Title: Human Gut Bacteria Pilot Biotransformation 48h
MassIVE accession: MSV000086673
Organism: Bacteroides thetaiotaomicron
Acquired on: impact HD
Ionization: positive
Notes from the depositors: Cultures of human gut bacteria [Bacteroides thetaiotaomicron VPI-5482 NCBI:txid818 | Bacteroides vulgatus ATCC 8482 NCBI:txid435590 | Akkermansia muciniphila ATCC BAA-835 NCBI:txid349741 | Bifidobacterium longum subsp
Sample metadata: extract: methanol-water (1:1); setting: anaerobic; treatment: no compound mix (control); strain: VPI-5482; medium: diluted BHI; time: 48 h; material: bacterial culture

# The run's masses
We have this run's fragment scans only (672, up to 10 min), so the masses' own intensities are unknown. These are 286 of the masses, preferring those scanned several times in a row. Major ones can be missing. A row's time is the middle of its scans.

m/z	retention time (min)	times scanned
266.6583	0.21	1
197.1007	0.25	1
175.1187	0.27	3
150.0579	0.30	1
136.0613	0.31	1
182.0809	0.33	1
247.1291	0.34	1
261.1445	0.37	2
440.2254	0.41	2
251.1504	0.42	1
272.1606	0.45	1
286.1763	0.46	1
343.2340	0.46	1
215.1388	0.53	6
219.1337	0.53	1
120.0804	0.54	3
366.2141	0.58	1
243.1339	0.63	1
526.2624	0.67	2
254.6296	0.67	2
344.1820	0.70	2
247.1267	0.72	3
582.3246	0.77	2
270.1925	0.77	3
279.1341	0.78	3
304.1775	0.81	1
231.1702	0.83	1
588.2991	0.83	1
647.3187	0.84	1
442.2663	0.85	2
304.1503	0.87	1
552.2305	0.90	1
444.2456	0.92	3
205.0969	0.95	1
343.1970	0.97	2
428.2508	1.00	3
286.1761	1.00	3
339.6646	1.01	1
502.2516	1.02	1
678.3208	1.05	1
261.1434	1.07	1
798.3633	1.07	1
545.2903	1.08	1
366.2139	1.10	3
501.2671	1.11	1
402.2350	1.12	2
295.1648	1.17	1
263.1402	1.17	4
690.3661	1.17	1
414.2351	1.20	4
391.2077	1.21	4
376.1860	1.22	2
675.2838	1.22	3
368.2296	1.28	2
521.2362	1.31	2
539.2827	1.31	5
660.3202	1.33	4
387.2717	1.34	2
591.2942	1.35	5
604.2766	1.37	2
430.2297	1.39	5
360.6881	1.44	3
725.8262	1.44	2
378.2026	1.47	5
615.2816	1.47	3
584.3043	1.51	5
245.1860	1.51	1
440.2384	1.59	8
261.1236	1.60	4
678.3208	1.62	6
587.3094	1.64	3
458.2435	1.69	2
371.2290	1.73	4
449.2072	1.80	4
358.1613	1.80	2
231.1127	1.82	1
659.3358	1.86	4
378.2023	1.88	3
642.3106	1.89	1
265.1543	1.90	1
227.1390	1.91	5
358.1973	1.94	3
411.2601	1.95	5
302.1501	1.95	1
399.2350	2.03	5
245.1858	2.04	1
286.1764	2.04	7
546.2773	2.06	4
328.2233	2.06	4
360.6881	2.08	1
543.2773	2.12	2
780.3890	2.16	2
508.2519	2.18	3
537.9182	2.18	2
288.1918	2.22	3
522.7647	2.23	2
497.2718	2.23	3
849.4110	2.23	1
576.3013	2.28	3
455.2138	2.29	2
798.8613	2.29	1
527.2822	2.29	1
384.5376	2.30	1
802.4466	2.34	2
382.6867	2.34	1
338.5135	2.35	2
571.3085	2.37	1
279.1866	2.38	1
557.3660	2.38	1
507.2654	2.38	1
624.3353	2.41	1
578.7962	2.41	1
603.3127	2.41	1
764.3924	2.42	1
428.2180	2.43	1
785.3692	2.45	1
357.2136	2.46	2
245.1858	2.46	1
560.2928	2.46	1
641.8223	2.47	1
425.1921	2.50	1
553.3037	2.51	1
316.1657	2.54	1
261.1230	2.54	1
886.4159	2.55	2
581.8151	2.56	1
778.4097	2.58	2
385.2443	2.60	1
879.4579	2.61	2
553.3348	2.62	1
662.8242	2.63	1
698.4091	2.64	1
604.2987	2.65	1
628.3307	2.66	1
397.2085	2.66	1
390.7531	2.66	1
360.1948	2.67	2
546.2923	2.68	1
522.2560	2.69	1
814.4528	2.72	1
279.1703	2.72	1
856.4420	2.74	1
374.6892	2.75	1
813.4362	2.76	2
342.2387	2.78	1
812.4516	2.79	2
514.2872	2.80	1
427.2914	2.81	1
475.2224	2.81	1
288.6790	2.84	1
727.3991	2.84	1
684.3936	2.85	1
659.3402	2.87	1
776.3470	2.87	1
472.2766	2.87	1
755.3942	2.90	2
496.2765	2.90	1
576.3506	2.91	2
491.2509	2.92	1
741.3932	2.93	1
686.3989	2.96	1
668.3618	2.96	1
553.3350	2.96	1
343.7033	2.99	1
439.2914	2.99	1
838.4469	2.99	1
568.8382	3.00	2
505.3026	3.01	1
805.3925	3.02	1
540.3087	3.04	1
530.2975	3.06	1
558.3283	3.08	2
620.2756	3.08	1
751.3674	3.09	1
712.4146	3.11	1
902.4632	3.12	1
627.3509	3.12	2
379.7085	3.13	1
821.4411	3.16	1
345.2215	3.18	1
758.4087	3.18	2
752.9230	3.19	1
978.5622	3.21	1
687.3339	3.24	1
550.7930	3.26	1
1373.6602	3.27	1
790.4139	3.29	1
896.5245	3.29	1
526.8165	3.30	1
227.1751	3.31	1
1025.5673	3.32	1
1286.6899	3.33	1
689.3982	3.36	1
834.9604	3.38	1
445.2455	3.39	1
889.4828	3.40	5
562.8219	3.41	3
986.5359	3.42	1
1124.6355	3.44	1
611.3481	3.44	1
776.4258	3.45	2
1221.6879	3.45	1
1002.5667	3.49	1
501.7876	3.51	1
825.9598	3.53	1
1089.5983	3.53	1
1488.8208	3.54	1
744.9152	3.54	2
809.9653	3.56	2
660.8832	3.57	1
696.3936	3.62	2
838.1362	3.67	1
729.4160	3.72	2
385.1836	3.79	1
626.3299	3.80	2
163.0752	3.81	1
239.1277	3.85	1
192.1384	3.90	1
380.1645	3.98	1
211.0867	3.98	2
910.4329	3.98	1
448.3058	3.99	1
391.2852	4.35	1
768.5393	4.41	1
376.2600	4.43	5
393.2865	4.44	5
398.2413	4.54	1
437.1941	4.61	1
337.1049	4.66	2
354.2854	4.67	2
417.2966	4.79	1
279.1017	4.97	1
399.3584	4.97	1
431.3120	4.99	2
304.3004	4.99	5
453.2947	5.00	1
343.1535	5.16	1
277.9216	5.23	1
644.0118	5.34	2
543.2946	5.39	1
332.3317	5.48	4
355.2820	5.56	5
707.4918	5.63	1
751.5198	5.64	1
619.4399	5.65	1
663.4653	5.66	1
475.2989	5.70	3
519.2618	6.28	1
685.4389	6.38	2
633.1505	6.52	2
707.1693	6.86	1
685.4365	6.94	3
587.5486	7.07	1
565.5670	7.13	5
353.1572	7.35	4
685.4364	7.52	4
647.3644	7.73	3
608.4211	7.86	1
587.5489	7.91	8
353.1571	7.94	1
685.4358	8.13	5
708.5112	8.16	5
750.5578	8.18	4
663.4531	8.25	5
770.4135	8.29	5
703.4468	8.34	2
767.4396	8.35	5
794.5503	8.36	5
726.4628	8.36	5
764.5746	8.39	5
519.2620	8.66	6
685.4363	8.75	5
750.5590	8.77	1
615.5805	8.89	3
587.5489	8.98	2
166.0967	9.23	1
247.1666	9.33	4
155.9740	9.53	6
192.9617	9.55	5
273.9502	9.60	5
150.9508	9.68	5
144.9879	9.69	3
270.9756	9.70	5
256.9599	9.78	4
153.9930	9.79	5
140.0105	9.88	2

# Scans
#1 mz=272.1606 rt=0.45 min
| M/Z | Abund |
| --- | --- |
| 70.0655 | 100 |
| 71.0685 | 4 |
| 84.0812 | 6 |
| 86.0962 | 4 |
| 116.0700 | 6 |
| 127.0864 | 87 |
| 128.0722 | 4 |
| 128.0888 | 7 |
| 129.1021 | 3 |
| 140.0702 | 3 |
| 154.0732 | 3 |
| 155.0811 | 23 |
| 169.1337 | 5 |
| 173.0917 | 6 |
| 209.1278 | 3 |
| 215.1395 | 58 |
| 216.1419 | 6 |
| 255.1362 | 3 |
[M+H]+ of C12H21N3O4; a weak lead is Gly-Pro-Val, CC(C)C(NC(=O)C1CCCN1C(=O)CN)C(=O)O or something close to it. Class: Polypeptides.
Peaks: 70.0655 C4H8N+ | 84.0812 C5H10N+ (C7H12N2O4 lost) | 116.0700 C5H10NO2+ (C7H12N2O2 lost) | 127.0864 C6H11N2O+ (C6H11NO3 lost) | 155.0811 C7H11N2O2+ (C5H11NO2 lost) | 169.1337 C9H17N2O+ (C3H5NO3 lost) | 173.0917 C7H13N2O3+ (C5H9NO lost) | 215.1395 C10H19N2O3+ (C2H3NO lost)

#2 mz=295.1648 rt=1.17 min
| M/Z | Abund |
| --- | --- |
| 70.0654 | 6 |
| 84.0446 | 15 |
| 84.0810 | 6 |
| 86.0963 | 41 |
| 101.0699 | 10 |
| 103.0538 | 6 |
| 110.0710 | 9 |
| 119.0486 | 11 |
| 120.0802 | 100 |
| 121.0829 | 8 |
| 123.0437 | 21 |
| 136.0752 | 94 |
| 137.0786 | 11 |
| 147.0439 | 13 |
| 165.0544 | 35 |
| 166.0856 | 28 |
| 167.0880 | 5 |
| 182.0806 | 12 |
[M+H]+ of C15H22N2O4; a weak lead is H-Leu-Tyr-OH, CC(C)CC(N)C(=O)NC(Cc1ccc(O)cc1)C(=O)O or something close to it. Class: Carboxylic acids and derivatives.
Peaks: 70.0654 C4H8N+ | 84.0446 C4H6NO+ | 84.0810 C5H10N+ | 86.0963 C5H12N+ | 101.0699 C4H9N2O+ (C11H14O3 lost) | 103.0538 C8H7+ (C7H16N2O4 lost) | 119.0486 C8H7O+ (C7H16N2O3 lost) | 120.0802 C8H10N+ (C7H13NO4 lost) | 123.0437 C7H7O2+ (C8H16N2O2 lost) | 136.0752 C8H10NO+ (C7H13NO3 lost) | 147.0439 C9H7O2+ (C6H16N2O2 lost) | 165.0544 C9H9O3+ (C6H14N2O lost) | 166.0856 C9H12NO2+ (C6H11NO2 lost) | 182.0806 C9H12NO3+ (C6H11NO lost)

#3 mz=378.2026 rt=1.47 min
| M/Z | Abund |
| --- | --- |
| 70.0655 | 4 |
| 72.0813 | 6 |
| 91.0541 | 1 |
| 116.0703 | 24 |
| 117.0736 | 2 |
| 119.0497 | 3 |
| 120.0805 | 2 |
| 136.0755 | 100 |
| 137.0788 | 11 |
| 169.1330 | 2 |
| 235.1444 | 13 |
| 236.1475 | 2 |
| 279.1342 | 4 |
Likely Tyr-Val-Pro, CC(C)C(NC(=O)C(N)Cc1ccc(O)cc1)C(=O)N1CCCC1C(=O)O or a close isomer (C19H27N3O5, [M+H]+).
Peaks: 72.0813 C4H10N+ | 116.0703 C5H10NO2+ | 136.0755 C8H10NO+ | 235.1444 C13H19N2O2+ (C6H9NO3 lost) | 279.1342 C14H19N2O4+ (C5H9NO lost)

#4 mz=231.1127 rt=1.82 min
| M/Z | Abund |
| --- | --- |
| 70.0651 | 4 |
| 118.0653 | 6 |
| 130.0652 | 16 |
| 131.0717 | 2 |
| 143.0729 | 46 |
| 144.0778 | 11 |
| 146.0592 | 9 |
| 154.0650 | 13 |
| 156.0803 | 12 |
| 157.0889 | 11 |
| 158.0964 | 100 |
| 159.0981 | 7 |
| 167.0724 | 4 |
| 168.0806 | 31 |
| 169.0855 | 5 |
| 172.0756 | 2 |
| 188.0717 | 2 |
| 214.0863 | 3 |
[M+H]+ of Tetrahydroharman-3-carboxylic acid (C13H14N2O2); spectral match. CC1NC(C(=O)O)Cc2c1[nH]c1ccccc21 No standard was run, so an isomer is possible.
Peaks: 118.0653 C8H8N+ (C5H7NO2 lost) | 130.0652 C9H8N+ indolylmethyl (quinolinium) | 143.0729 C10H9N+• | 146.0592 C9H8NO+ (C4H7NO lost) | 154.0650 C11H8N+ (C2H7NO2 lost) | 156.0803 C11H10N+ (C2H5NO2 lost) | 157.0889 C11H11N+• | 158.0964 C11H12N+ (C2H3NO2 lost) | 168.0806 C12H10N+ (CH5NO2 lost) | 214.0863 C13H12NO2+ (NH3 lost)

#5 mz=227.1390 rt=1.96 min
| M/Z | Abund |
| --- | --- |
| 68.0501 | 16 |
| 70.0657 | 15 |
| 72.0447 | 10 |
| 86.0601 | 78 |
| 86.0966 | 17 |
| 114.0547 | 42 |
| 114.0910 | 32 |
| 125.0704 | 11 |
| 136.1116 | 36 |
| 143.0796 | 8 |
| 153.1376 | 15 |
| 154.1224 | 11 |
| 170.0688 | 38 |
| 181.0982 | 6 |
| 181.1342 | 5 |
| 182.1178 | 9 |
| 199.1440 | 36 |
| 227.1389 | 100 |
C11H18N2O3, [M+H]+: cyclo(L-Leu-L-4-Hyp) or an isomer (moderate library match). CC(C)CC1NC(=O)C2CC(O)CN2C1=O.
Peaks: 68.0501 C4H6N+ (C7H13NO3 lost) | 70.0657 C4H8N+ (C7H11NO3 lost) | 72.0447 C3H6NO+ (C8H13NO2 lost) | 86.0601 C4H8NO+ (C7H11NO2 lost) | 86.0966 C5H12N+ (C6H7NO3 lost) | 114.0547 C5H8NO2+ (C6H11NO lost) | 114.0910 C6H12NO+ (C5H7NO2 lost) | 136.1116 C9H14N+ (C2H5NO3 lost) | 153.1376 C9H17N2+ (C2H2O3 lost) | 154.1224 C9H16NO+ (C2H3NO2 lost) | 170.0688 C7H10N2O3+• | 181.1342 C10H17N2O+ (CH2O2 lost) | 182.1178 C10H16NO2+ (CH3NO lost) | 199.1440 C10H19N2O2+ (CO lost) | 227.1389 C11H19N2O3+ precursor

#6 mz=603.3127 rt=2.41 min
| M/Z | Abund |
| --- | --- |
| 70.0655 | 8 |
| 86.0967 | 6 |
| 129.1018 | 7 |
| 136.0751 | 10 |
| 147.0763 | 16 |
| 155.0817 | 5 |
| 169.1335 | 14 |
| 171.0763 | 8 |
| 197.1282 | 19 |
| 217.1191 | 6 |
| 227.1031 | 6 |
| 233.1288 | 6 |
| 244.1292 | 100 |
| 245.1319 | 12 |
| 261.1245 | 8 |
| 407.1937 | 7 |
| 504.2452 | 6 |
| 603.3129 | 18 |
Likely CC(C)C(N)C(=O)N1CCCC1C(=O)NC(Cc1ccc(O)cc1)C(=O)N1CCCC1C(=O)NC(CCC(N)=O)C(=O)O or a close isomer (C29H42N6O8, [M+H]+). Class: Polypeptides.
Peaks: 70.0655 C4H8N+ | 86.0967 C5H12N+ | 129.1018 C6H13N2O+ | 136.0751 C8H10NO+ | 147.0763 C5H11N2O3+ | 155.0817 C7H11N2O2+ | 169.1335 C9H17N2O+ | 171.0763 C7H11N2O3+ | 197.1282 C10H17N2O2+ | 233.1288 C13H17N2O2+ | 244.1292 C10H18N3O4+ | 504.2452 C24H34N5O7+ (C5H9NO lost) | 603.3129 C29H43N6O8+ precursor

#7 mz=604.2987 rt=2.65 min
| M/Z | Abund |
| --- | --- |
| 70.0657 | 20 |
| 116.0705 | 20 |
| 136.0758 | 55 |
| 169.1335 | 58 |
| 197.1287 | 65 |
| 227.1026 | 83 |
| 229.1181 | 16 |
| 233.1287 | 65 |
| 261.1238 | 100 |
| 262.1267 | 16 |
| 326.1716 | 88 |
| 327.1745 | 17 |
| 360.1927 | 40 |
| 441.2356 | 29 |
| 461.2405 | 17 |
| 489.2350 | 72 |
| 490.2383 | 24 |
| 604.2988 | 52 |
Likely beta-casochemotide-1, CC(C)C(NC(=O)C1CCCN1C(=O)C(N)Cc1ccc(O)cc1)C(=O)NC(CCC(=O)O)C(=O)N1CCCC1C(=O)O or a close isomer (C29H41N5O9, [M+H]+).
Peaks: 70.0657 C4H8N+ | 116.0705 C5H10NO2+ | 136.0758 C8H10NO+ | 169.1335 C9H17N2O+ | 197.1287 C10H17N2O2+ | 227.1026 C10H15N2O4+ | 229.1181 C10H17N2O4+ | 233.1287 C13H17N2O2+ | 261.1238 C14H17N2O3+ | 326.1716 C15H24N3O5+ | 489.2350 C24H33N4O7+ (C5H9NO2 lost) | 604.2988 C29H42N5O9+ precursor

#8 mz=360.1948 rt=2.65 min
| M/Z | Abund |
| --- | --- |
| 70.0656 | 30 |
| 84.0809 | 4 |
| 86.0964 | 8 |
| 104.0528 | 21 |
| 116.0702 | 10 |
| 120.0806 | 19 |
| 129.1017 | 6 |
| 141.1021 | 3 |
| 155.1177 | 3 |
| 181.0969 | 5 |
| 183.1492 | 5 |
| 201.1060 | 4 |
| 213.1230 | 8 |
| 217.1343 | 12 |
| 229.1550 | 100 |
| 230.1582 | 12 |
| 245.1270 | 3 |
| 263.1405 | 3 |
[M+H]+ of C16H29N3O4S; a weak lead is Met-Pro-Ile, CCC(C)C(NC(=O)C1CCCN1C(=O)C(N)CCSC)C(=O)O or something close to it.
Peaks: 70.0656 C4H8N+ | 86.0964 C5H12N+ | 104.0528 C4H10NS+ | 116.0702 C5H10NO2+ | 120.0806 C8H10N+ | 129.1017 C6H13N2O+ | 181.0969 C9H13N2O2+ (C7H17NO2S lost) | 183.1492 C10H19N2O+ (C6H11NO3S lost) | 201.1060 C9H17N2OS+ (C7H13NO3 lost) | 213.1230 C10H17N2O3+ (C6H13NOS lost) | 217.1343 C13H17N2O+ | 229.1550 C11H21N2O3+ (C5H9NOS lost)
Structure candidates for C16H29N3O4S [M+H]+, most likely first: Met-Pro-Ile, CCC(C)C(NC(=O)C1CCCN1C(=O)C(N)CCSC)C(=O)O, p=11% | Met-Pro-Leu, CSCCC(N)C(=O)N1CCCC1C(=O)NC(CC(C)C)C(=O)O, p=5% | not listed, p=84%

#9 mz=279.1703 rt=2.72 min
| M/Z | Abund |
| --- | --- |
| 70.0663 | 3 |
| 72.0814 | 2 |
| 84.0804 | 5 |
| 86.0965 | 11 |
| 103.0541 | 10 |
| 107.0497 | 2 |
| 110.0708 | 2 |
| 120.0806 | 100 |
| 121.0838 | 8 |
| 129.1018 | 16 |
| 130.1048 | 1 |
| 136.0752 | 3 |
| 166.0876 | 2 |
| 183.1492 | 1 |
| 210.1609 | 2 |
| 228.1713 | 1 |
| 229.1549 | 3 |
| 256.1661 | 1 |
[M+H]+ of C15H22N2O3; a weak lead is 2-[[(2S)-2-amino-3-phenylpropanoyl]amino]hexanoic acid, CCCCC(NC(=O)C(N)Cc1ccccc1)C(=O)O or something close to it.
Peaks: 84.0804 C5H10N+ (C10H13NO3 lost) | 86.0965 C5H12N+ (C10H11NO3 lost) | 103.0541 C8H7+ (C7H16N2O3 lost) | 120.0806 C8H10N+ (C7H13NO3 lost) | 129.1018 C6H13N2O+ (C9H10O2 lost)

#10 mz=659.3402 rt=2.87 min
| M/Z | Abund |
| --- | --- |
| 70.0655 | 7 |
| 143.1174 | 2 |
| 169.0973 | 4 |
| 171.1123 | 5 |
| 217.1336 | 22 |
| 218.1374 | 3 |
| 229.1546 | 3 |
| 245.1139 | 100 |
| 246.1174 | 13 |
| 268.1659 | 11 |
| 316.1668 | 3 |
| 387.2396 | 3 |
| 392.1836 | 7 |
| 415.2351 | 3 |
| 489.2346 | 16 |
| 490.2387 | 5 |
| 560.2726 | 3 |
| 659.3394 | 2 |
Likely CC(NC(=O)C(N)C(C)C)C(=O)N1CCCC1C(=O)NC(Cc1ccccc1)C(=O)N1CCCC1C(=O)NC(CCC(=O)O)C(=O)O or a close isomer (C32H46N6O9, [M+H]+).
Peaks: 70.0655 C4H8N+ | 171.1123 C8H15N2O2+ | 217.1336 C13H17N2O+ | 268.1659 C13H22N3O3+ | 489.2346 C24H33N4O7+ (C8H14N2O2 lost)

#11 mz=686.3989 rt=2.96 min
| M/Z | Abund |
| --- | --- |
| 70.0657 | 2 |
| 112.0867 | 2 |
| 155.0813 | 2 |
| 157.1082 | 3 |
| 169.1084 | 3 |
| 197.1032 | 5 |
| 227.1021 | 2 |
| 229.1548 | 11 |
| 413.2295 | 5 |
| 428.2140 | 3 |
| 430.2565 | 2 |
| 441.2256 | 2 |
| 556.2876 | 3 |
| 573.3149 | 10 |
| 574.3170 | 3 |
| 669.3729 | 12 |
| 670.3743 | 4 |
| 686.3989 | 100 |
[M+H]+ of C33H51N9O7; a weak lead is CCC(C)C(NC(=O)C1CCCN1C(=O)C(Cc1ccccc1)NC(=O)C1CCCN1C(=O)CNC(=O)C(N)CCCNC(=N)N)C(=O)O or something close to it. Class: Polypeptides.
Peaks: 70.0657 C4H8N+ | 112.0867 C5H10N3+ | 155.0813 C7H11N2O2+ | 157.1082 C6H13N4O+ | 169.1084 C7H13N4O+ | 197.1032 C8H13N4O2+ | 227.1021 C10H15N2O4+ | 229.1548 C11H21N2O3+ | 556.2876 C27H38N7O6+ (C6H14N2O lost) | 669.3729 C33H49N8O7+ (NH3 lost) | 686.3989 C33H52N9O7+ precursor

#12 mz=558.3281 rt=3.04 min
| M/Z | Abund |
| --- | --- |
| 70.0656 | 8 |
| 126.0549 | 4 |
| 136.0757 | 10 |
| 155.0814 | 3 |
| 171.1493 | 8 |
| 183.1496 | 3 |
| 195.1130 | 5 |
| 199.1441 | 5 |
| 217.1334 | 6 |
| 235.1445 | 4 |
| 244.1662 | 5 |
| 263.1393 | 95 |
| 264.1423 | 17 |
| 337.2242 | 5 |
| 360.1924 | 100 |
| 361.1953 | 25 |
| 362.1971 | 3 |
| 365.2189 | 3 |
Likely CC(C)C(N)C(=O)NC(C(=O)N1CCCC1C(=O)N1CCCC1C(=O)NC(Cc1ccccc1)C(=O)O)C(C)C or a close isomer (C29H43N5O6, [M+H]+).
Peaks: 70.0656 C4H8N+ | 126.0549 C6H8NO2+ | 136.0757 C8H10NO+ | 171.1493 C9H19N2O+ | 195.1130 C10H15N2O2+ | 199.1441 C10H19N2O2+ | 217.1334 C13H17N2O+ | 263.1393 C14H19N2O3+

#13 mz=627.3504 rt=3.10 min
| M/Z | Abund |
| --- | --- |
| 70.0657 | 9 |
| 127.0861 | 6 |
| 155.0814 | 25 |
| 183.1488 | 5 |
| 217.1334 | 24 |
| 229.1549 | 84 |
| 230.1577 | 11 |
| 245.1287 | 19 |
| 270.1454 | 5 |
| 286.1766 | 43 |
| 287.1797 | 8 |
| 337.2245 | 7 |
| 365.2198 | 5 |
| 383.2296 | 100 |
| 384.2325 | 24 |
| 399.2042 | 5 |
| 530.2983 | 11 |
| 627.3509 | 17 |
Likely Isoleucine, L-prolyl-phenylalanyl-prolylglycyl-prolyl-, CCC(C)C(NC(=O)C1CCCN1C(=O)CNC(=O)C1CCCN1C(=O)C(Cc1ccccc1)NC(=O)C1CCCN1)C(=O)O or a close isomer (C32H46N6O7, [M+H]+).
Peaks: 70.0657 C4H8N+ | 127.0861 C6H11N2O+ | 155.0814 C7H11N2O2+ | 183.1488 C10H19N2O+ | 217.1334 C13H17N2O+ | 229.1549 C11H21N2O3+ | 245.1287 C14H17N2O2+ | 286.1766 C13H24N3O4+ | 530.2983 C27H40N5O6+ (C5H7NO lost) | 627.3509 C32H47N6O7+ precursor

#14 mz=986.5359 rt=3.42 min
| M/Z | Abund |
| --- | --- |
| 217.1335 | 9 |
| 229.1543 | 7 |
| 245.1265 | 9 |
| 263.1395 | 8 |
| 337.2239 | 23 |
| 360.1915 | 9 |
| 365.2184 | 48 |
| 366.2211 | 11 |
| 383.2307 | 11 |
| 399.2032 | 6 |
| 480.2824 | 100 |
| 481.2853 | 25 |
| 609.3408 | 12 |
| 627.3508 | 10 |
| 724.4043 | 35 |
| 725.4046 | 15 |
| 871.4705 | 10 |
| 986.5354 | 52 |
[M+H]+ of C51H71N9O11; a weak lead is CCC(C)C(NC(=O)C1CCCN1C(=O)CNC(=O)C1CCCN1C(=O)C(Cc1ccccc1)NC(=O)C1CCCN1C(=O)C(Cc1ccc(O)cc1)NC(=O)C(N)C(C)C)C(=O)N1CCCC1C(=O)O or something close to it.
Peaks: 217.1335 C13H17N2O+ | 229.1543 C11H21N2O3+ | 263.1395 C14H19N2O3+ | 337.2239 C17H29N4O3+ | 986.5354 C51H72N9O11+ precursor

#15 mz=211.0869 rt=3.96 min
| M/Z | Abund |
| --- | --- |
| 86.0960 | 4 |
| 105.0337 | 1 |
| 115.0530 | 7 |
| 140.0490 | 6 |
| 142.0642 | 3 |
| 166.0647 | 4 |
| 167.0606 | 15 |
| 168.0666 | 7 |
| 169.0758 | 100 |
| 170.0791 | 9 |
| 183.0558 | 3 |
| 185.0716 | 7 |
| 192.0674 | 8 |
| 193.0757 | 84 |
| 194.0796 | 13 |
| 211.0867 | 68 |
C13H10N2O, seen as [M+H]+. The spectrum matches 1-acetyl beta carboline, CC(=O)c1nccc2c1[nH]c1ccccc12 (MSI level 2).
Peaks: 166.0647 C12H8N+ (CH3NO lost) | 167.0606 C11H7N2+ (C2H4O lost) | 169.0758 C11H9N2+ (C2H2O lost) | 185.0716 C11H9N2O+ (C2H2 lost) | 193.0757 C13H9N2+ (H2O lost) | 211.0867 C13H11N2O+ precursor

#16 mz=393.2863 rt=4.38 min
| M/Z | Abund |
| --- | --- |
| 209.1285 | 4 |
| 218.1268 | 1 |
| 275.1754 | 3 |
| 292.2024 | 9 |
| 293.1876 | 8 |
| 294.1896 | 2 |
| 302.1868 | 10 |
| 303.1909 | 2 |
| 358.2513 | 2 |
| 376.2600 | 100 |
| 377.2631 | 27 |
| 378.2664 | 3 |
[M+NH4]+ of C21H33N3O3; best candidate, uncertain: CC(C)(C)C(=O)Nc1cc(NC(=O)C(C)(C)C)cc(NC(=O)C(C)(C)C)c1.
Peaks: 209.1285 C11H17N2O2+ (C10H20N2O lost) | 292.2024 C16H26N3O2+ (C5H11NO lost) | 302.1868 C19H26O3+• | 376.2600 C21H34N3O3+ (NH3 lost)
Structure candidates for C21H33N3O3 [M+NH4]+, most likely first: CC(C)(C)C(=O)Nc1cc(NC(=O)C(C)(C)C)cc(NC(=O)C(C)(C)C)c1, p=67% | N-[3,5-bis(2-methylbutanoylamino)phenyl]-2-methylbutanamide, CCC(C)C(=O)Nc1cc(NC(=O)C(C)CC)cc(NC(=O)C(C)CC)c1, p=5% | not listed, p=28%

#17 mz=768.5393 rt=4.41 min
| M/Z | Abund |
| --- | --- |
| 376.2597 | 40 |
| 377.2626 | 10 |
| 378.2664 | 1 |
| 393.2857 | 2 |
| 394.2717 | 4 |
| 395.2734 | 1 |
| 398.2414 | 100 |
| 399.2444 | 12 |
Elutes with scan 16, and the two masses fit one molecule, C21H33N3O3, as [M+NH4]+ there and [2M+NH4]+ here. [2M+NH4]+ of C21H33N3O3; best candidate, uncertain: CC(C)(C)C(=O)Nc1cc(NC(=O)C(C)(C)C)cc(NC(=O)C(C)(C)C)c1. Another ion of the same compound would help confirm this.
Peaks: 376.2597 C21H34N3O3+

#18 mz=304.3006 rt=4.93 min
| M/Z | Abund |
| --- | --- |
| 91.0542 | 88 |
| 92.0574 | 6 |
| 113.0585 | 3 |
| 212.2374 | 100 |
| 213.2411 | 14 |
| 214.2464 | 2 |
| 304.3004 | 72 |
Benzododecinium, CCCCCCCCCCCC[N+](C)(C)Cc1ccccc1 or a close isomer (C21H38N, [M]+).
Peaks: 91.0542 C7H7+ | 212.2374 C14H30N+ (C7H8 lost) | 304.3004 C21H38N+ precursor

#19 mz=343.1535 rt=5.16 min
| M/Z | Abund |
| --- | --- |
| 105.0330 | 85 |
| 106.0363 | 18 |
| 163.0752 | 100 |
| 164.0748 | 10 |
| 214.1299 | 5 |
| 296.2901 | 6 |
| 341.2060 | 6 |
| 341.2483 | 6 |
[M+H]+ of C20H22O5; best candidate, uncertain: Di(propylene glycol) dibenzoate, CC(COCC(C)OC(=O)c1ccccc1)OC(=O)c1ccccc1.
Peaks: 105.0330 C7H5O+ | 163.0752 C10H11O2+ (C10H12O3 lost)
Structure candidates for C20H22O5 [M+H]+, most likely first: Di(propylene glycol) dibenzoate, CC(COCC(C)OC(=O)c1ccccc1)OC(=O)c1ccccc1, p=60% | 2-(2-benzoyloxypropoxy)propyl benzoate, CC(COC(=O)c1ccccc1)OCC(C)OC(=O)c1ccccc1, p=11% | 3-(3-benzoyloxypropoxy)propyl benzoate, O=C(OCCCOCCCOC(=O)c1ccccc1)c1ccccc1, p=10% | 2-(1-benzoyloxypropan-2-yloxy)propyl benzoate, CC(COC(=O)c1ccccc1)OC(C)COC(=O)c1ccccc1, p=9% | not listed, p=10%

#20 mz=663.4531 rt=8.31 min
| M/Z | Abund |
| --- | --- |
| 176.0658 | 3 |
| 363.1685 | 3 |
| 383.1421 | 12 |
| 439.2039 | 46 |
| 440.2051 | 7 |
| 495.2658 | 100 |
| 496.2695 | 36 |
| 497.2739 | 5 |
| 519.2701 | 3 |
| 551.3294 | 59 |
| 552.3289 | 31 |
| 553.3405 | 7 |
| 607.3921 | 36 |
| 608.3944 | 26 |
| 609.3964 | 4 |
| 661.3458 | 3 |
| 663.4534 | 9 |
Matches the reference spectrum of Tris(2,4-di-tert-butylphenyl)phosphate. Formula C42H63O4P, ion [M+H]+, structure CC(C)(C)c1ccc(OP(=O)(Oc2ccc(C(C)(C)C)cc2C(C)(C)C)Oc2ccc(C(C)(C)C)cc2C(C)(C)C)c(C(C)(C)C)c1. A positional isomer or stereoisomer could give the same spectrum.
Peaks: 383.1421 C22H24O4P+ | 439.2039 C26H32O4P+ | 495.2658 C30H40O4P+ (C12H24 lost) | 551.3294 C34H48O4P+ (C8H16 lost) | 553.3405 C34H50O4P+ (C8H14 lost) | 607.3921 C38H56O4P+ (C4H8 lost) | 663.4534 C42H64O4P+ precursor

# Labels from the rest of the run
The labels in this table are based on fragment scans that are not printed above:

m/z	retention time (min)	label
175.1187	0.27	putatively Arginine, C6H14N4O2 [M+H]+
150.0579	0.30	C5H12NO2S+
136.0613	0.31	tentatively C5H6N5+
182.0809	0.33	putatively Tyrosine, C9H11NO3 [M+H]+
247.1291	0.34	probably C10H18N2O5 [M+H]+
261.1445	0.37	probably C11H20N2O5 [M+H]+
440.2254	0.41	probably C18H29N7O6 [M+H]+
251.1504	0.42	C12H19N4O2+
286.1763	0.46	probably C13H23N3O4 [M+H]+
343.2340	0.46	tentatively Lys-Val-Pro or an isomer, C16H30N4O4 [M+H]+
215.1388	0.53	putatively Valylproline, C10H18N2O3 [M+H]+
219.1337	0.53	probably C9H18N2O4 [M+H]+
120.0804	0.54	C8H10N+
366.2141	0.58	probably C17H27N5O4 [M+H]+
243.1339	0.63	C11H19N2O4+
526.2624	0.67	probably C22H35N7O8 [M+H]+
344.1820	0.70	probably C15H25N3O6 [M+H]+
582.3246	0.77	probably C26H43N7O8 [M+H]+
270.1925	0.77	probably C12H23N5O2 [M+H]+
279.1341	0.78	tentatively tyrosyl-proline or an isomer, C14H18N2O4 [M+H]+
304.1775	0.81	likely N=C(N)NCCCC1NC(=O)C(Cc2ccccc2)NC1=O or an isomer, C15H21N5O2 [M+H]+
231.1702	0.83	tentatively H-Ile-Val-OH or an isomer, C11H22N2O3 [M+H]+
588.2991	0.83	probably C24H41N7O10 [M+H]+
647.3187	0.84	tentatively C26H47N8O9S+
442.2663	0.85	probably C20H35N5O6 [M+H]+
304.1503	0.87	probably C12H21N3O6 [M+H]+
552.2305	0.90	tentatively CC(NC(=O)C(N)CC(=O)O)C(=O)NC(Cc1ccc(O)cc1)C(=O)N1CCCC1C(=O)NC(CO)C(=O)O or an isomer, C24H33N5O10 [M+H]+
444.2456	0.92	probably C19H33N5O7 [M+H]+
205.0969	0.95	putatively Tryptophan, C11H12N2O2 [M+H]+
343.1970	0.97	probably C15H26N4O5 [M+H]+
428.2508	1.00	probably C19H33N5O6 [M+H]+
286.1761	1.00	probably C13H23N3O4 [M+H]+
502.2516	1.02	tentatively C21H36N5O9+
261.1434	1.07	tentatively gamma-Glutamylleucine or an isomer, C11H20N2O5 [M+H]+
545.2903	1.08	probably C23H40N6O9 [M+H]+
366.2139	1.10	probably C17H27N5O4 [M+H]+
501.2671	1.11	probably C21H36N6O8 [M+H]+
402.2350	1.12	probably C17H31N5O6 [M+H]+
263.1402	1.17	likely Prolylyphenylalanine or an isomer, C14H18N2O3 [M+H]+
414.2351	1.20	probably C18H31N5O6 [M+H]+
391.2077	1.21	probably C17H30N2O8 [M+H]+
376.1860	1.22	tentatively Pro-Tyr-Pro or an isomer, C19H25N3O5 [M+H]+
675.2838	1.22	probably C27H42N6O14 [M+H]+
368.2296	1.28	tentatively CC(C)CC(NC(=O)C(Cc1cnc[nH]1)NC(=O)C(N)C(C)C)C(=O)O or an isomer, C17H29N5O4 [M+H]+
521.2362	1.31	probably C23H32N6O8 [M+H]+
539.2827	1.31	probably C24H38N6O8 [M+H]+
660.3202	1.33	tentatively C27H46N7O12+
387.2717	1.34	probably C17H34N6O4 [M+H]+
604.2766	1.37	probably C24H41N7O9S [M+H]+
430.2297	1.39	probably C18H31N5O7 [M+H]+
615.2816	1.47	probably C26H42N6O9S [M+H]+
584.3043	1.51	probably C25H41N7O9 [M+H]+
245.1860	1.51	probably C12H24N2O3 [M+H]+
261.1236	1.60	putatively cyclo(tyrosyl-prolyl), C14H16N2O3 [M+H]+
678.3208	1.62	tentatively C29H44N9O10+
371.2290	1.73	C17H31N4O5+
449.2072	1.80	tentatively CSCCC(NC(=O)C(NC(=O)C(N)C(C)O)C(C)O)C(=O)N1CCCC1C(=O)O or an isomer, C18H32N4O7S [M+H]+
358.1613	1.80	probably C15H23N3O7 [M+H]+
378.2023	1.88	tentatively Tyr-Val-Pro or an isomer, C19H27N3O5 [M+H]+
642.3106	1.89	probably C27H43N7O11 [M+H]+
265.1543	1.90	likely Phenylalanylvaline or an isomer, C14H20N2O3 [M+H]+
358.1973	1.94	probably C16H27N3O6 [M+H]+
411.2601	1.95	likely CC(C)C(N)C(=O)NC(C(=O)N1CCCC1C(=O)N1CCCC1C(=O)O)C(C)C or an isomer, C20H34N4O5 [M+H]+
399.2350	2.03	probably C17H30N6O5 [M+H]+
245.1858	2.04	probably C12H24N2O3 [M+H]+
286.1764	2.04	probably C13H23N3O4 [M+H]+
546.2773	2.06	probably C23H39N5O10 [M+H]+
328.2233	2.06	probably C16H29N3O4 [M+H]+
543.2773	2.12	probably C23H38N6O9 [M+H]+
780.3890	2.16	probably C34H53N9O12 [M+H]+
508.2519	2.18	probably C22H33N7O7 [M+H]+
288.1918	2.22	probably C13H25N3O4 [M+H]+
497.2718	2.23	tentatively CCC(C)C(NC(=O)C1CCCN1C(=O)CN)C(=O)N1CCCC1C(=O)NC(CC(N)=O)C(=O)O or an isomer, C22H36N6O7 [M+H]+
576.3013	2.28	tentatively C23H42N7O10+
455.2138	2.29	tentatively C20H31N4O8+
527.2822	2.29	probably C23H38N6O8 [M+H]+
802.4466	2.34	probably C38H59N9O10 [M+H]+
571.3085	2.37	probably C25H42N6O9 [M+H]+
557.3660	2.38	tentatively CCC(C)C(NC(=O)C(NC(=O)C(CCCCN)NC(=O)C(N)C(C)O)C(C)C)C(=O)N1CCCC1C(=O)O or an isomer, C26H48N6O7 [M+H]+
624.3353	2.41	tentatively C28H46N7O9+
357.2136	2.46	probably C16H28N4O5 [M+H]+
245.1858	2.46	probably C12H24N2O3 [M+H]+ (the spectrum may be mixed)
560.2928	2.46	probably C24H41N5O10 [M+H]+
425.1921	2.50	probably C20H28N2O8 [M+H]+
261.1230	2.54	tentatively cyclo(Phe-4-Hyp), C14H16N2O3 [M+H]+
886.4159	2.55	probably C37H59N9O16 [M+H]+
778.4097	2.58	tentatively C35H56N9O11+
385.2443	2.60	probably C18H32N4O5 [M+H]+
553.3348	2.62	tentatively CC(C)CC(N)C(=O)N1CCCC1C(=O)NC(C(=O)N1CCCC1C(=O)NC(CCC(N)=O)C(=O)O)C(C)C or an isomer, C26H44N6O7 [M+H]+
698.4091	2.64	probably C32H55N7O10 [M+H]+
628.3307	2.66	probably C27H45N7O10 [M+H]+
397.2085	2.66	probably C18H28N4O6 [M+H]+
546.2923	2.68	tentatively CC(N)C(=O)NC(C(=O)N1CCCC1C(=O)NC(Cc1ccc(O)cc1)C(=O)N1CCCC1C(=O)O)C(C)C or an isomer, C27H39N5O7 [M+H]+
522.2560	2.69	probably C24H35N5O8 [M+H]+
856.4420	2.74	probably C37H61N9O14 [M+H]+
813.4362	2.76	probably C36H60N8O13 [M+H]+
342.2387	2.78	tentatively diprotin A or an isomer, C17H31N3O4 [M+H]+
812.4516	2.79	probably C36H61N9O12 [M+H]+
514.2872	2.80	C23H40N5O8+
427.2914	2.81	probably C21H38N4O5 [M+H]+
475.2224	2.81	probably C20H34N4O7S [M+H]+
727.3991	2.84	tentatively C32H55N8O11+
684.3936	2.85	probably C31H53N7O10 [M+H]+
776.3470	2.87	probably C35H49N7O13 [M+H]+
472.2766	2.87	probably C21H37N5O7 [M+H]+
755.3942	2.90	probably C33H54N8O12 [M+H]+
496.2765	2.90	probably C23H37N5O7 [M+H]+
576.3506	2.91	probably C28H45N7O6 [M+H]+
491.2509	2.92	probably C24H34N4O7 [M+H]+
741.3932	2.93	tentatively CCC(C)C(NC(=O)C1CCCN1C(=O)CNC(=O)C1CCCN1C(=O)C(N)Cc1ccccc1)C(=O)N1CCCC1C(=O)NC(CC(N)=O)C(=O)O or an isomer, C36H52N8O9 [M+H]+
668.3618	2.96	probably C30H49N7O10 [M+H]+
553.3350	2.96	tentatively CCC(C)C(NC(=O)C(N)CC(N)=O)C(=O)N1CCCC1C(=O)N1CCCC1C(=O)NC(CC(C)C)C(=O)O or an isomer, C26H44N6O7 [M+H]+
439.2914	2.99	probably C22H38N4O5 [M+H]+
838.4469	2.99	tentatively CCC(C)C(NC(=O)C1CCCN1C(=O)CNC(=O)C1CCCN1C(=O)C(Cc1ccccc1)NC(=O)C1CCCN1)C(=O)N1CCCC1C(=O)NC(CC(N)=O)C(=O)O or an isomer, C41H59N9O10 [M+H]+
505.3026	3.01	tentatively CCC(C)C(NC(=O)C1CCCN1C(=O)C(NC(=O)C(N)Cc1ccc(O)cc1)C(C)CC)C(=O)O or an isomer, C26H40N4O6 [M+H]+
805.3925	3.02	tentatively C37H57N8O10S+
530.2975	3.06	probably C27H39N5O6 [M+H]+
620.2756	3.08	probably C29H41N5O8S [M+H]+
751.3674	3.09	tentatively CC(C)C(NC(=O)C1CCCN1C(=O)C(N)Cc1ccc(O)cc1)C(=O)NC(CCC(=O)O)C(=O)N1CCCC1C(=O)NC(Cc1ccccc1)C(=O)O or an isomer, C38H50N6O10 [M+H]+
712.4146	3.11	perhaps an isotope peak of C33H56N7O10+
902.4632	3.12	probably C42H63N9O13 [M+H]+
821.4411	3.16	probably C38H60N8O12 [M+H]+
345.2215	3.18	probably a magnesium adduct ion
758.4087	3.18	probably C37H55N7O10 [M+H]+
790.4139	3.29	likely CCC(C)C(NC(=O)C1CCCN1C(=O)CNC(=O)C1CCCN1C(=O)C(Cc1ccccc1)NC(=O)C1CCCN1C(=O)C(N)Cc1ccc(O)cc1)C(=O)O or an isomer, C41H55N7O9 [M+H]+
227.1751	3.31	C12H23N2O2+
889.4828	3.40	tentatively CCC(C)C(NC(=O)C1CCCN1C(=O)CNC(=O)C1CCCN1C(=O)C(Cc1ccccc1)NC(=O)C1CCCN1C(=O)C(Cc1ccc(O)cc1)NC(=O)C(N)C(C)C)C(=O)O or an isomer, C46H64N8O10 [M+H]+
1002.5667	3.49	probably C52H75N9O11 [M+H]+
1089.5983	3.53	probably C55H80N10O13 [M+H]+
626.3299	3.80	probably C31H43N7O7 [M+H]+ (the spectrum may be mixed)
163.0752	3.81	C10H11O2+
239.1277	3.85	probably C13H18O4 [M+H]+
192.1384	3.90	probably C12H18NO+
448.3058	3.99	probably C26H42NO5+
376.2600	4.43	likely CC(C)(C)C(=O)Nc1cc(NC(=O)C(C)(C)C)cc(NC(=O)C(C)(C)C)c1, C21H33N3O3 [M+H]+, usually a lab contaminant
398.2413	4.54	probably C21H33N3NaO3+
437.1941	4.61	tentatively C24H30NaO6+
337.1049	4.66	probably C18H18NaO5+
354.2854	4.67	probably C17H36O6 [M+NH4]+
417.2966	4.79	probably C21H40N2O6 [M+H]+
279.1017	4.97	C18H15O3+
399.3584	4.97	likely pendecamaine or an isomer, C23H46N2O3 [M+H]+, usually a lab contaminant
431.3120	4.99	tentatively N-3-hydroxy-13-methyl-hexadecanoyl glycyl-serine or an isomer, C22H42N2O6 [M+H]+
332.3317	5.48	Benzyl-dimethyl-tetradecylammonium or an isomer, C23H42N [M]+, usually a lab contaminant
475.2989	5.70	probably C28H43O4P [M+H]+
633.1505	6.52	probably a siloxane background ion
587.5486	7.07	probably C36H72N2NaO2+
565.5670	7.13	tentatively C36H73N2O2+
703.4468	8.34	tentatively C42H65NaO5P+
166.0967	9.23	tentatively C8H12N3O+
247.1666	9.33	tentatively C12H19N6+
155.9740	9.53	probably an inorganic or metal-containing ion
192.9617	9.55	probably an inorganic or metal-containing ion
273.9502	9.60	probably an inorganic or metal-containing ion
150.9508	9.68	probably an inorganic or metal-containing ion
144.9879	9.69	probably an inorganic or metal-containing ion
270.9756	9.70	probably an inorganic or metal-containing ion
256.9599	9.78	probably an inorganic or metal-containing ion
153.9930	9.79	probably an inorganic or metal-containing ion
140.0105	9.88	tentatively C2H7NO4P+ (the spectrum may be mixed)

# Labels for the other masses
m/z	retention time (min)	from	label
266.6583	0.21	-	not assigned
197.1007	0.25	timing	probably [M+Na]+ of the molecule that gives 175.1187 (putatively Arginine)
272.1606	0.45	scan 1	tentatively Gly-Pro-Val or an isomer, C12H21N3O4 [M+H]+
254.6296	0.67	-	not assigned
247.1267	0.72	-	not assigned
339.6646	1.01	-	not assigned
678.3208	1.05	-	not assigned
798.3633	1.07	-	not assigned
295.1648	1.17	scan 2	tentatively H-Leu-Tyr-OH or an isomer, C15H22N2O4 [M+H]+
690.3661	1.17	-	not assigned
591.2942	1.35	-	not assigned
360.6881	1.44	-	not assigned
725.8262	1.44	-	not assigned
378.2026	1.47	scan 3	likely Tyr-Val-Pro or an isomer, C19H27N3O5 [M+H]+
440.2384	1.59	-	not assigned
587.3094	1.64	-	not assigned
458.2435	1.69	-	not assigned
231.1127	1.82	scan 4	putatively Tetrahydroharman-3-carboxylic acid, C13H14N2O2 [M+H]+
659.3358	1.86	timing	probably [M+NH4]+ of the molecule that gives 642.3106 (C27H43N7O11)
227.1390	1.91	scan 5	tentatively cyclo(L-Leu-L-4-Hyp) or an isomer, C11H18N2O3 [M+H]+
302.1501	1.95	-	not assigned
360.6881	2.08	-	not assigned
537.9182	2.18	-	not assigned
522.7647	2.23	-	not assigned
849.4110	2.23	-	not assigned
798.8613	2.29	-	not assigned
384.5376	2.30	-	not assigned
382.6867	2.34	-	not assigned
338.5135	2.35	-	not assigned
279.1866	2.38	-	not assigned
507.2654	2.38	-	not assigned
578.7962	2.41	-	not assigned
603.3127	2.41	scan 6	likely CC(C)C(N)C(=O)N1CCCC1C(=O)NC(Cc1ccc(O)cc1)C(=O)N1CCCC1C(=O)NC(CCC(N)=O)C(=O)O or an isomer, C29H42N6O8 [M+H]+
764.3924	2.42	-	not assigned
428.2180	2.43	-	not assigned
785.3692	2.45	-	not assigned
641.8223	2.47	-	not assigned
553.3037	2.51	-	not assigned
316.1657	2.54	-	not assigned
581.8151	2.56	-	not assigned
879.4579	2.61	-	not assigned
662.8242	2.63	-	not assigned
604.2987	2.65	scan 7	likely beta-casochemotide-1 or an isomer, C29H41N5O9 [M+H]+
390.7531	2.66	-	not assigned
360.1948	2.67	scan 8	tentatively Met-Pro-Ile or an isomer, C16H29N3O4S [M+H]+
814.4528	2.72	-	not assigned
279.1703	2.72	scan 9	tentatively 2-[[(2S)-2-amino-3-phenylpropanoyl]amino]hexanoic acid or an isomer, C15H22N2O3 [M+H]+
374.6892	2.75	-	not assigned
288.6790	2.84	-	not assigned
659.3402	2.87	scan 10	likely CC(NC(=O)C(N)C(C)C)C(=O)N1CCCC1C(=O)NC(Cc1ccccc1)C(=O)N1CCCC1C(=O)NC(CCC(=O)O)C(=O)O or an isomer, C32H46N6O9 [M+H]+
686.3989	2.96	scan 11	tentatively CCC(C)C(NC(=O)C1CCCN1C(=O)C(Cc1ccccc1)NC(=O)C1CCCN1C(=O)CNC(=O)C(N)CCCNC(=N)N)C(=O)O or an isomer, C33H51N9O7 [M+H]+
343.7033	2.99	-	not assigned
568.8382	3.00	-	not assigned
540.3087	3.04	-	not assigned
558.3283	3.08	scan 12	likely CC(C)C(N)C(=O)NC(C(=O)N1CCCC1C(=O)N1CCCC1C(=O)NC(Cc1ccccc1)C(=O)O)C(C)C or an isomer, C29H43N5O6 [M+H]+
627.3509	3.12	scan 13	likely Isoleucine, L-prolyl-phenylalanyl-prolylglycyl-prolyl- or an isomer, C32H46N6O7 [M+H]+
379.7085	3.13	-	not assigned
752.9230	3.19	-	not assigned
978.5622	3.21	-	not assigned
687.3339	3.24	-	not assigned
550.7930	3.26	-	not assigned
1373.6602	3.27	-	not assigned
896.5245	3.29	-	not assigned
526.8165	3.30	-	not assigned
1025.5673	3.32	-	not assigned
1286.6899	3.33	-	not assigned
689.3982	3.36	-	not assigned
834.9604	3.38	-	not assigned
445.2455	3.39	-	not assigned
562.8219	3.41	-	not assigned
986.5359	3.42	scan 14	tentatively CCC(C)C(NC(=O)C1CCCN1C(=O)CNC(=O)C1CCCN1C(=O)C(Cc1ccccc1)NC(=O)C1CCCN1C(=O)C(Cc1ccc(O)cc1)NC(=O)C(N)C(C)C)C(=O)N1CCCC1C(=O)O or an isomer, C51H71N9O11 [M+H]+
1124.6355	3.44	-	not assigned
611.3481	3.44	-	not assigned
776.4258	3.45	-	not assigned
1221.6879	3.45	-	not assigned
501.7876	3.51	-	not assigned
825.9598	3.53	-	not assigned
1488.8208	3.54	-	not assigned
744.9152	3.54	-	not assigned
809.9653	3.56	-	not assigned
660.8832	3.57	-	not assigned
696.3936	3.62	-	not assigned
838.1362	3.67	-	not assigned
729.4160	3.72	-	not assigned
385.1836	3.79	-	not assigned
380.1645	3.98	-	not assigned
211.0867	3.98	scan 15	putatively 1-acetyl beta carboline, C13H10N2O [M+H]+
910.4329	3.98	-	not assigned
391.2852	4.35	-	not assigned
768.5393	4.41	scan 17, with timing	probably [2M+NH4]+ of the molecule that gives 376.2600 (C21H33N3O3), usually a lab contaminant
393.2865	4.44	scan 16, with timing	probably [M+NH4]+ of the molecule that gives 376.2600 (C21H33N3O3), usually a lab contaminant
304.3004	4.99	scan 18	Benzododecinium or an isomer, C21H38N [M]+, usually a lab contaminant
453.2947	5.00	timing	probably [M+Na]+ of the molecule that gives 431.3120 (C22H42N2O6)
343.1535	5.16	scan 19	tentatively Di(propylene glycol) dibenzoate, C20H22O5 [M+H]+, usually a lab contaminant
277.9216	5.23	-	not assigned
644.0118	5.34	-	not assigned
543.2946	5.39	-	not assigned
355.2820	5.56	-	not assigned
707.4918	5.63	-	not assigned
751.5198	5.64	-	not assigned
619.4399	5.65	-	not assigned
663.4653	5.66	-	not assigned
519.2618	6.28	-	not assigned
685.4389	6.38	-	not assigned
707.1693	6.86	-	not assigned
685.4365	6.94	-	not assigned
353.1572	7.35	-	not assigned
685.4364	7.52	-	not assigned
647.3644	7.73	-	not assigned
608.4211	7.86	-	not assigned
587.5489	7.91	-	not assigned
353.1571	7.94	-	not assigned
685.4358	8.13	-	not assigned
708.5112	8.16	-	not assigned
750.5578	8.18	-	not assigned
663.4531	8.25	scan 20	putatively Tris(2,4-di-tert-butylphenyl)phosphate, C42H63O4P [M+H]+, usually a lab contaminant
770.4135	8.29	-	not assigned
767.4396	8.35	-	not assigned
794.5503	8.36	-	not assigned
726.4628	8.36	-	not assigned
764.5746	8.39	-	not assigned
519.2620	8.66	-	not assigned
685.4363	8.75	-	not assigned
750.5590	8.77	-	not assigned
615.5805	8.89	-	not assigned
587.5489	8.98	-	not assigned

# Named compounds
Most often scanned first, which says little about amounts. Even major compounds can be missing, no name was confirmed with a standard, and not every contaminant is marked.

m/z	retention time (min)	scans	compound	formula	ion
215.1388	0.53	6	putatively Valylproline	C10H18N2O3	[M+H]+
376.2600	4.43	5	likely CC(C)(C)C(=O)Nc1cc(NC(=O)C(C)(C)C)cc(NC(=O)C(C)(C)C)c1, usually a lab contaminant	C21H33N3O3	[M+H]+
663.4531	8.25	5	putatively Tris(2,4-di-tert-butylphenyl)phosphate, usually a lab contaminant	C42H63O4P	[M+H]+
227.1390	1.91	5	tentatively cyclo(L-Leu-L-4-Hyp) or an isomer	C11H18N2O3	[M+H]+
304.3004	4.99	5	Benzododecinium or an isomer, usually a lab contaminant	C21H38N	[M]+
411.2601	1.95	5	likely CC(C)C(N)C(=O)NC(C(=O)N1CCCC1C(=O)N1CCCC1C(=O)O)C(C)C or an isomer	C20H34N4O5	[M+H]+
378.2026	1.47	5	likely Tyr-Val-Pro or an isomer	C19H27N3O5	[M+H]+
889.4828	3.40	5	tentatively CCC(C)C(NC(=O)C1CCCN1C(=O)CNC(=O)C1CCCN1C(=O)C(Cc1ccccc1)NC(=O)C1CCCN1C(=O)C(Cc1ccc(O)cc1)NC(=O)C(N)C(C)C)C(=O)O or an isomer	C46H64N8O10	[M+H]+
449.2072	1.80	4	tentatively CSCCC(NC(=O)C(NC(=O)C(N)C(C)O)C(C)O)C(=O)N1CCCC1C(=O)O or an isomer	C18H32N4O7S	[M+H]+
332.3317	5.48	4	Benzyl-dimethyl-tetradecylammonium or an isomer, usually a lab contaminant	C23H42N	[M]+
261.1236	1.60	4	putatively cyclo(tyrosyl-prolyl)	C14H16N2O3	[M+H]+
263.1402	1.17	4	likely Prolylyphenylalanine or an isomer	C14H18N2O3	[M+H]+
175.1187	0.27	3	putatively Arginine	C6H14N4O2	[M+H]+
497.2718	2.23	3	tentatively CCC(C)C(NC(=O)C1CCCN1C(=O)CN)C(=O)N1CCCC1C(=O)NC(CC(N)=O)C(=O)O or an isomer	C22H36N6O7	[M+H]+
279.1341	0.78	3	tentatively tyrosyl-proline or an isomer	C14H18N2O4	[M+H]+
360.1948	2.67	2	tentatively Met-Pro-Ile or an isomer	C16H29N3O4S	[M+H]+
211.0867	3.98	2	putatively 1-acetyl beta carboline	C13H10N2O	[M+H]+
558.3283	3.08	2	likely CC(C)C(N)C(=O)NC(C(=O)N1CCCC1C(=O)N1CCCC1C(=O)NC(Cc1ccccc1)C(=O)O)C(C)C or an isomer	C29H43N5O6	[M+H]+
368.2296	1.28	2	tentatively CC(C)CC(NC(=O)C(Cc1cnc[nH]1)NC(=O)C(N)C(C)C)C(=O)O or an isomer	C17H29N5O4	[M+H]+
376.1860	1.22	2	tentatively Pro-Tyr-Pro or an isomer	C19H25N3O5	[M+H]+
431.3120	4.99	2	tentatively N-3-hydroxy-13-methyl-hexadecanoyl glycyl-serine or an isomer	C22H42N2O6	[M+H]+
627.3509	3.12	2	likely Isoleucine, L-prolyl-phenylalanyl-prolylglycyl-prolyl- or an isomer	C32H46N6O7	[M+H]+
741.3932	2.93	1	tentatively CCC(C)C(NC(=O)C1CCCN1C(=O)CNC(=O)C1CCCN1C(=O)C(N)Cc1ccccc1)C(=O)N1CCCC1C(=O)NC(CC(N)=O)C(=O)O or an isomer	C36H52N8O9	[M+H]+
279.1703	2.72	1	tentatively 2-[[(2S)-2-amino-3-phenylpropanoyl]amino]hexanoic acid or an isomer	C15H22N2O3	[M+H]+
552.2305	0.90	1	tentatively CC(NC(=O)C(N)CC(=O)O)C(=O)NC(Cc1ccc(O)cc1)C(=O)N1CCCC1C(=O)NC(CO)C(=O)O or an isomer	C24H33N5O10	[M+H]+
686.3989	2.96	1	tentatively CCC(C)C(NC(=O)C1CCCN1C(=O)C(Cc1ccccc1)NC(=O)C1CCCN1C(=O)CNC(=O)C(N)CCCNC(=N)N)C(=O)O or an isomer	C33H51N9O7	[M+H]+
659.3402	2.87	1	likely CC(NC(=O)C(N)C(C)C)C(=O)N1CCCC1C(=O)NC(Cc1ccccc1)C(=O)N1CCCC1C(=O)NC(CCC(=O)O)C(=O)O or an isomer	C32H46N6O9	[M+H]+
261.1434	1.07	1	tentatively gamma-Glutamylleucine or an isomer	C11H20N2O5	[M+H]+
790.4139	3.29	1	likely CCC(C)C(NC(=O)C1CCCN1C(=O)CNC(=O)C1CCCN1C(=O)C(Cc1ccccc1)NC(=O)C1CCCN1C(=O)C(N)Cc1ccc(O)cc1)C(=O)O or an isomer	C41H55N7O9	[M+H]+
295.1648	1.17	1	tentatively H-Leu-Tyr-OH or an isomer	C15H22N2O4	[M+H]+
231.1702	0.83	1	tentatively H-Ile-Val-OH or an isomer	C11H22N2O3	[M+H]+
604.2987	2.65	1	likely beta-casochemotide-1 or an isomer	C29H41N5O9	[M+H]+
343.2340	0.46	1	tentatively Lys-Val-Pro or an isomer	C16H30N4O4	[M+H]+
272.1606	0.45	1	tentatively Gly-Pro-Val or an isomer	C12H21N3O4	[M+H]+
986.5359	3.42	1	tentatively CCC(C)C(NC(=O)C1CCCN1C(=O)CNC(=O)C1CCCN1C(=O)C(Cc1ccccc1)NC(=O)C1CCCN1C(=O)C(Cc1ccc(O)cc1)NC(=O)C(N)C(C)C)C(=O)N1CCCC1C(=O)O or an isomer	C51H71N9O11	[M+H]+
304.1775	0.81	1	likely N=C(N)NCCCC1NC(=O)C(Cc2ccccc2)NC1=O or an isomer	C15H21N5O2	[M+H]+
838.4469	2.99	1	tentatively CCC(C)C(NC(=O)C1CCCN1C(=O)CNC(=O)C1CCCN1C(=O)C(Cc1ccccc1)NC(=O)C1CCCN1)C(=O)N1CCCC1C(=O)NC(CC(N)=O)C(=O)O or an isomer	C41H59N9O10	[M+H]+
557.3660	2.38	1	tentatively CCC(C)C(NC(=O)C(NC(=O)C(CCCCN)NC(=O)C(N)C(C)O)C(C)C)C(=O)N1CCCC1C(=O)O or an isomer	C26H48N6O7	[M+H]+
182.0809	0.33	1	putatively Tyrosine	C9H11NO3	[M+H]+
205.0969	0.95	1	putatively Tryptophan	C11H12N2O2	[M+H]+
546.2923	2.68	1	tentatively CC(N)C(=O)NC(C(=O)N1CCCC1C(=O)NC(Cc1ccc(O)cc1)C(=O)N1CCCC1C(=O)O)C(C)C or an isomer	C27H39N5O7	[M+H]+
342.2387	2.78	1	tentatively diprotin A or an isomer	C17H31N3O4	[M+H]+
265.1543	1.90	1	likely Phenylalanylvaline or an isomer	C14H20N2O3	[M+H]+
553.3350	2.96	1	tentatively CCC(C)C(NC(=O)C(N)CC(N)=O)C(=O)N1CCCC1C(=O)N1CCCC1C(=O)NC(CC(C)C)C(=O)O or an isomer	C26H44N6O7	[M+H]+
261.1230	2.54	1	tentatively cyclo(Phe-4-Hyp)	C14H16N2O3	[M+H]+
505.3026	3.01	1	tentatively CCC(C)C(NC(=O)C1CCCN1C(=O)C(NC(=O)C(N)Cc1ccc(O)cc1)C(C)CC)C(=O)O or an isomer	C26H40N4O6	[M+H]+
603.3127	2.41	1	likely CC(C)C(N)C(=O)N1CCCC1C(=O)NC(Cc1ccc(O)cc1)C(=O)N1CCCC1C(=O)NC(CCC(N)=O)C(=O)O or an isomer	C29H42N6O8	[M+H]+
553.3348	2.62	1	tentatively CC(C)CC(N)C(=O)N1CCCC1C(=O)NC(C(=O)N1CCCC1C(=O)NC(CCC(N)=O)C(=O)O)C(C)C or an isomer	C26H44N6O7	[M+H]+
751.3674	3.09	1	tentatively CC(C)C(NC(=O)C1CCCN1C(=O)C(N)Cc1ccc(O)cc1)C(=O)NC(CCC(=O)O)C(=O)N1CCCC1C(=O)NC(Cc1ccccc1)C(=O)O or an isomer	C38H50N6O10	[M+H]+
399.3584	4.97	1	likely pendecamaine or an isomer, usually a lab contaminant	C23H46N2O3	[M+H]+
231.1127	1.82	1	putatively Tetrahydroharman-3-carboxylic acid	C13H14N2O2	[M+H]+
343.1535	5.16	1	tentatively Di(propylene glycol) dibenzoate, usually a lab contaminant	C20H22O5	[M+H]+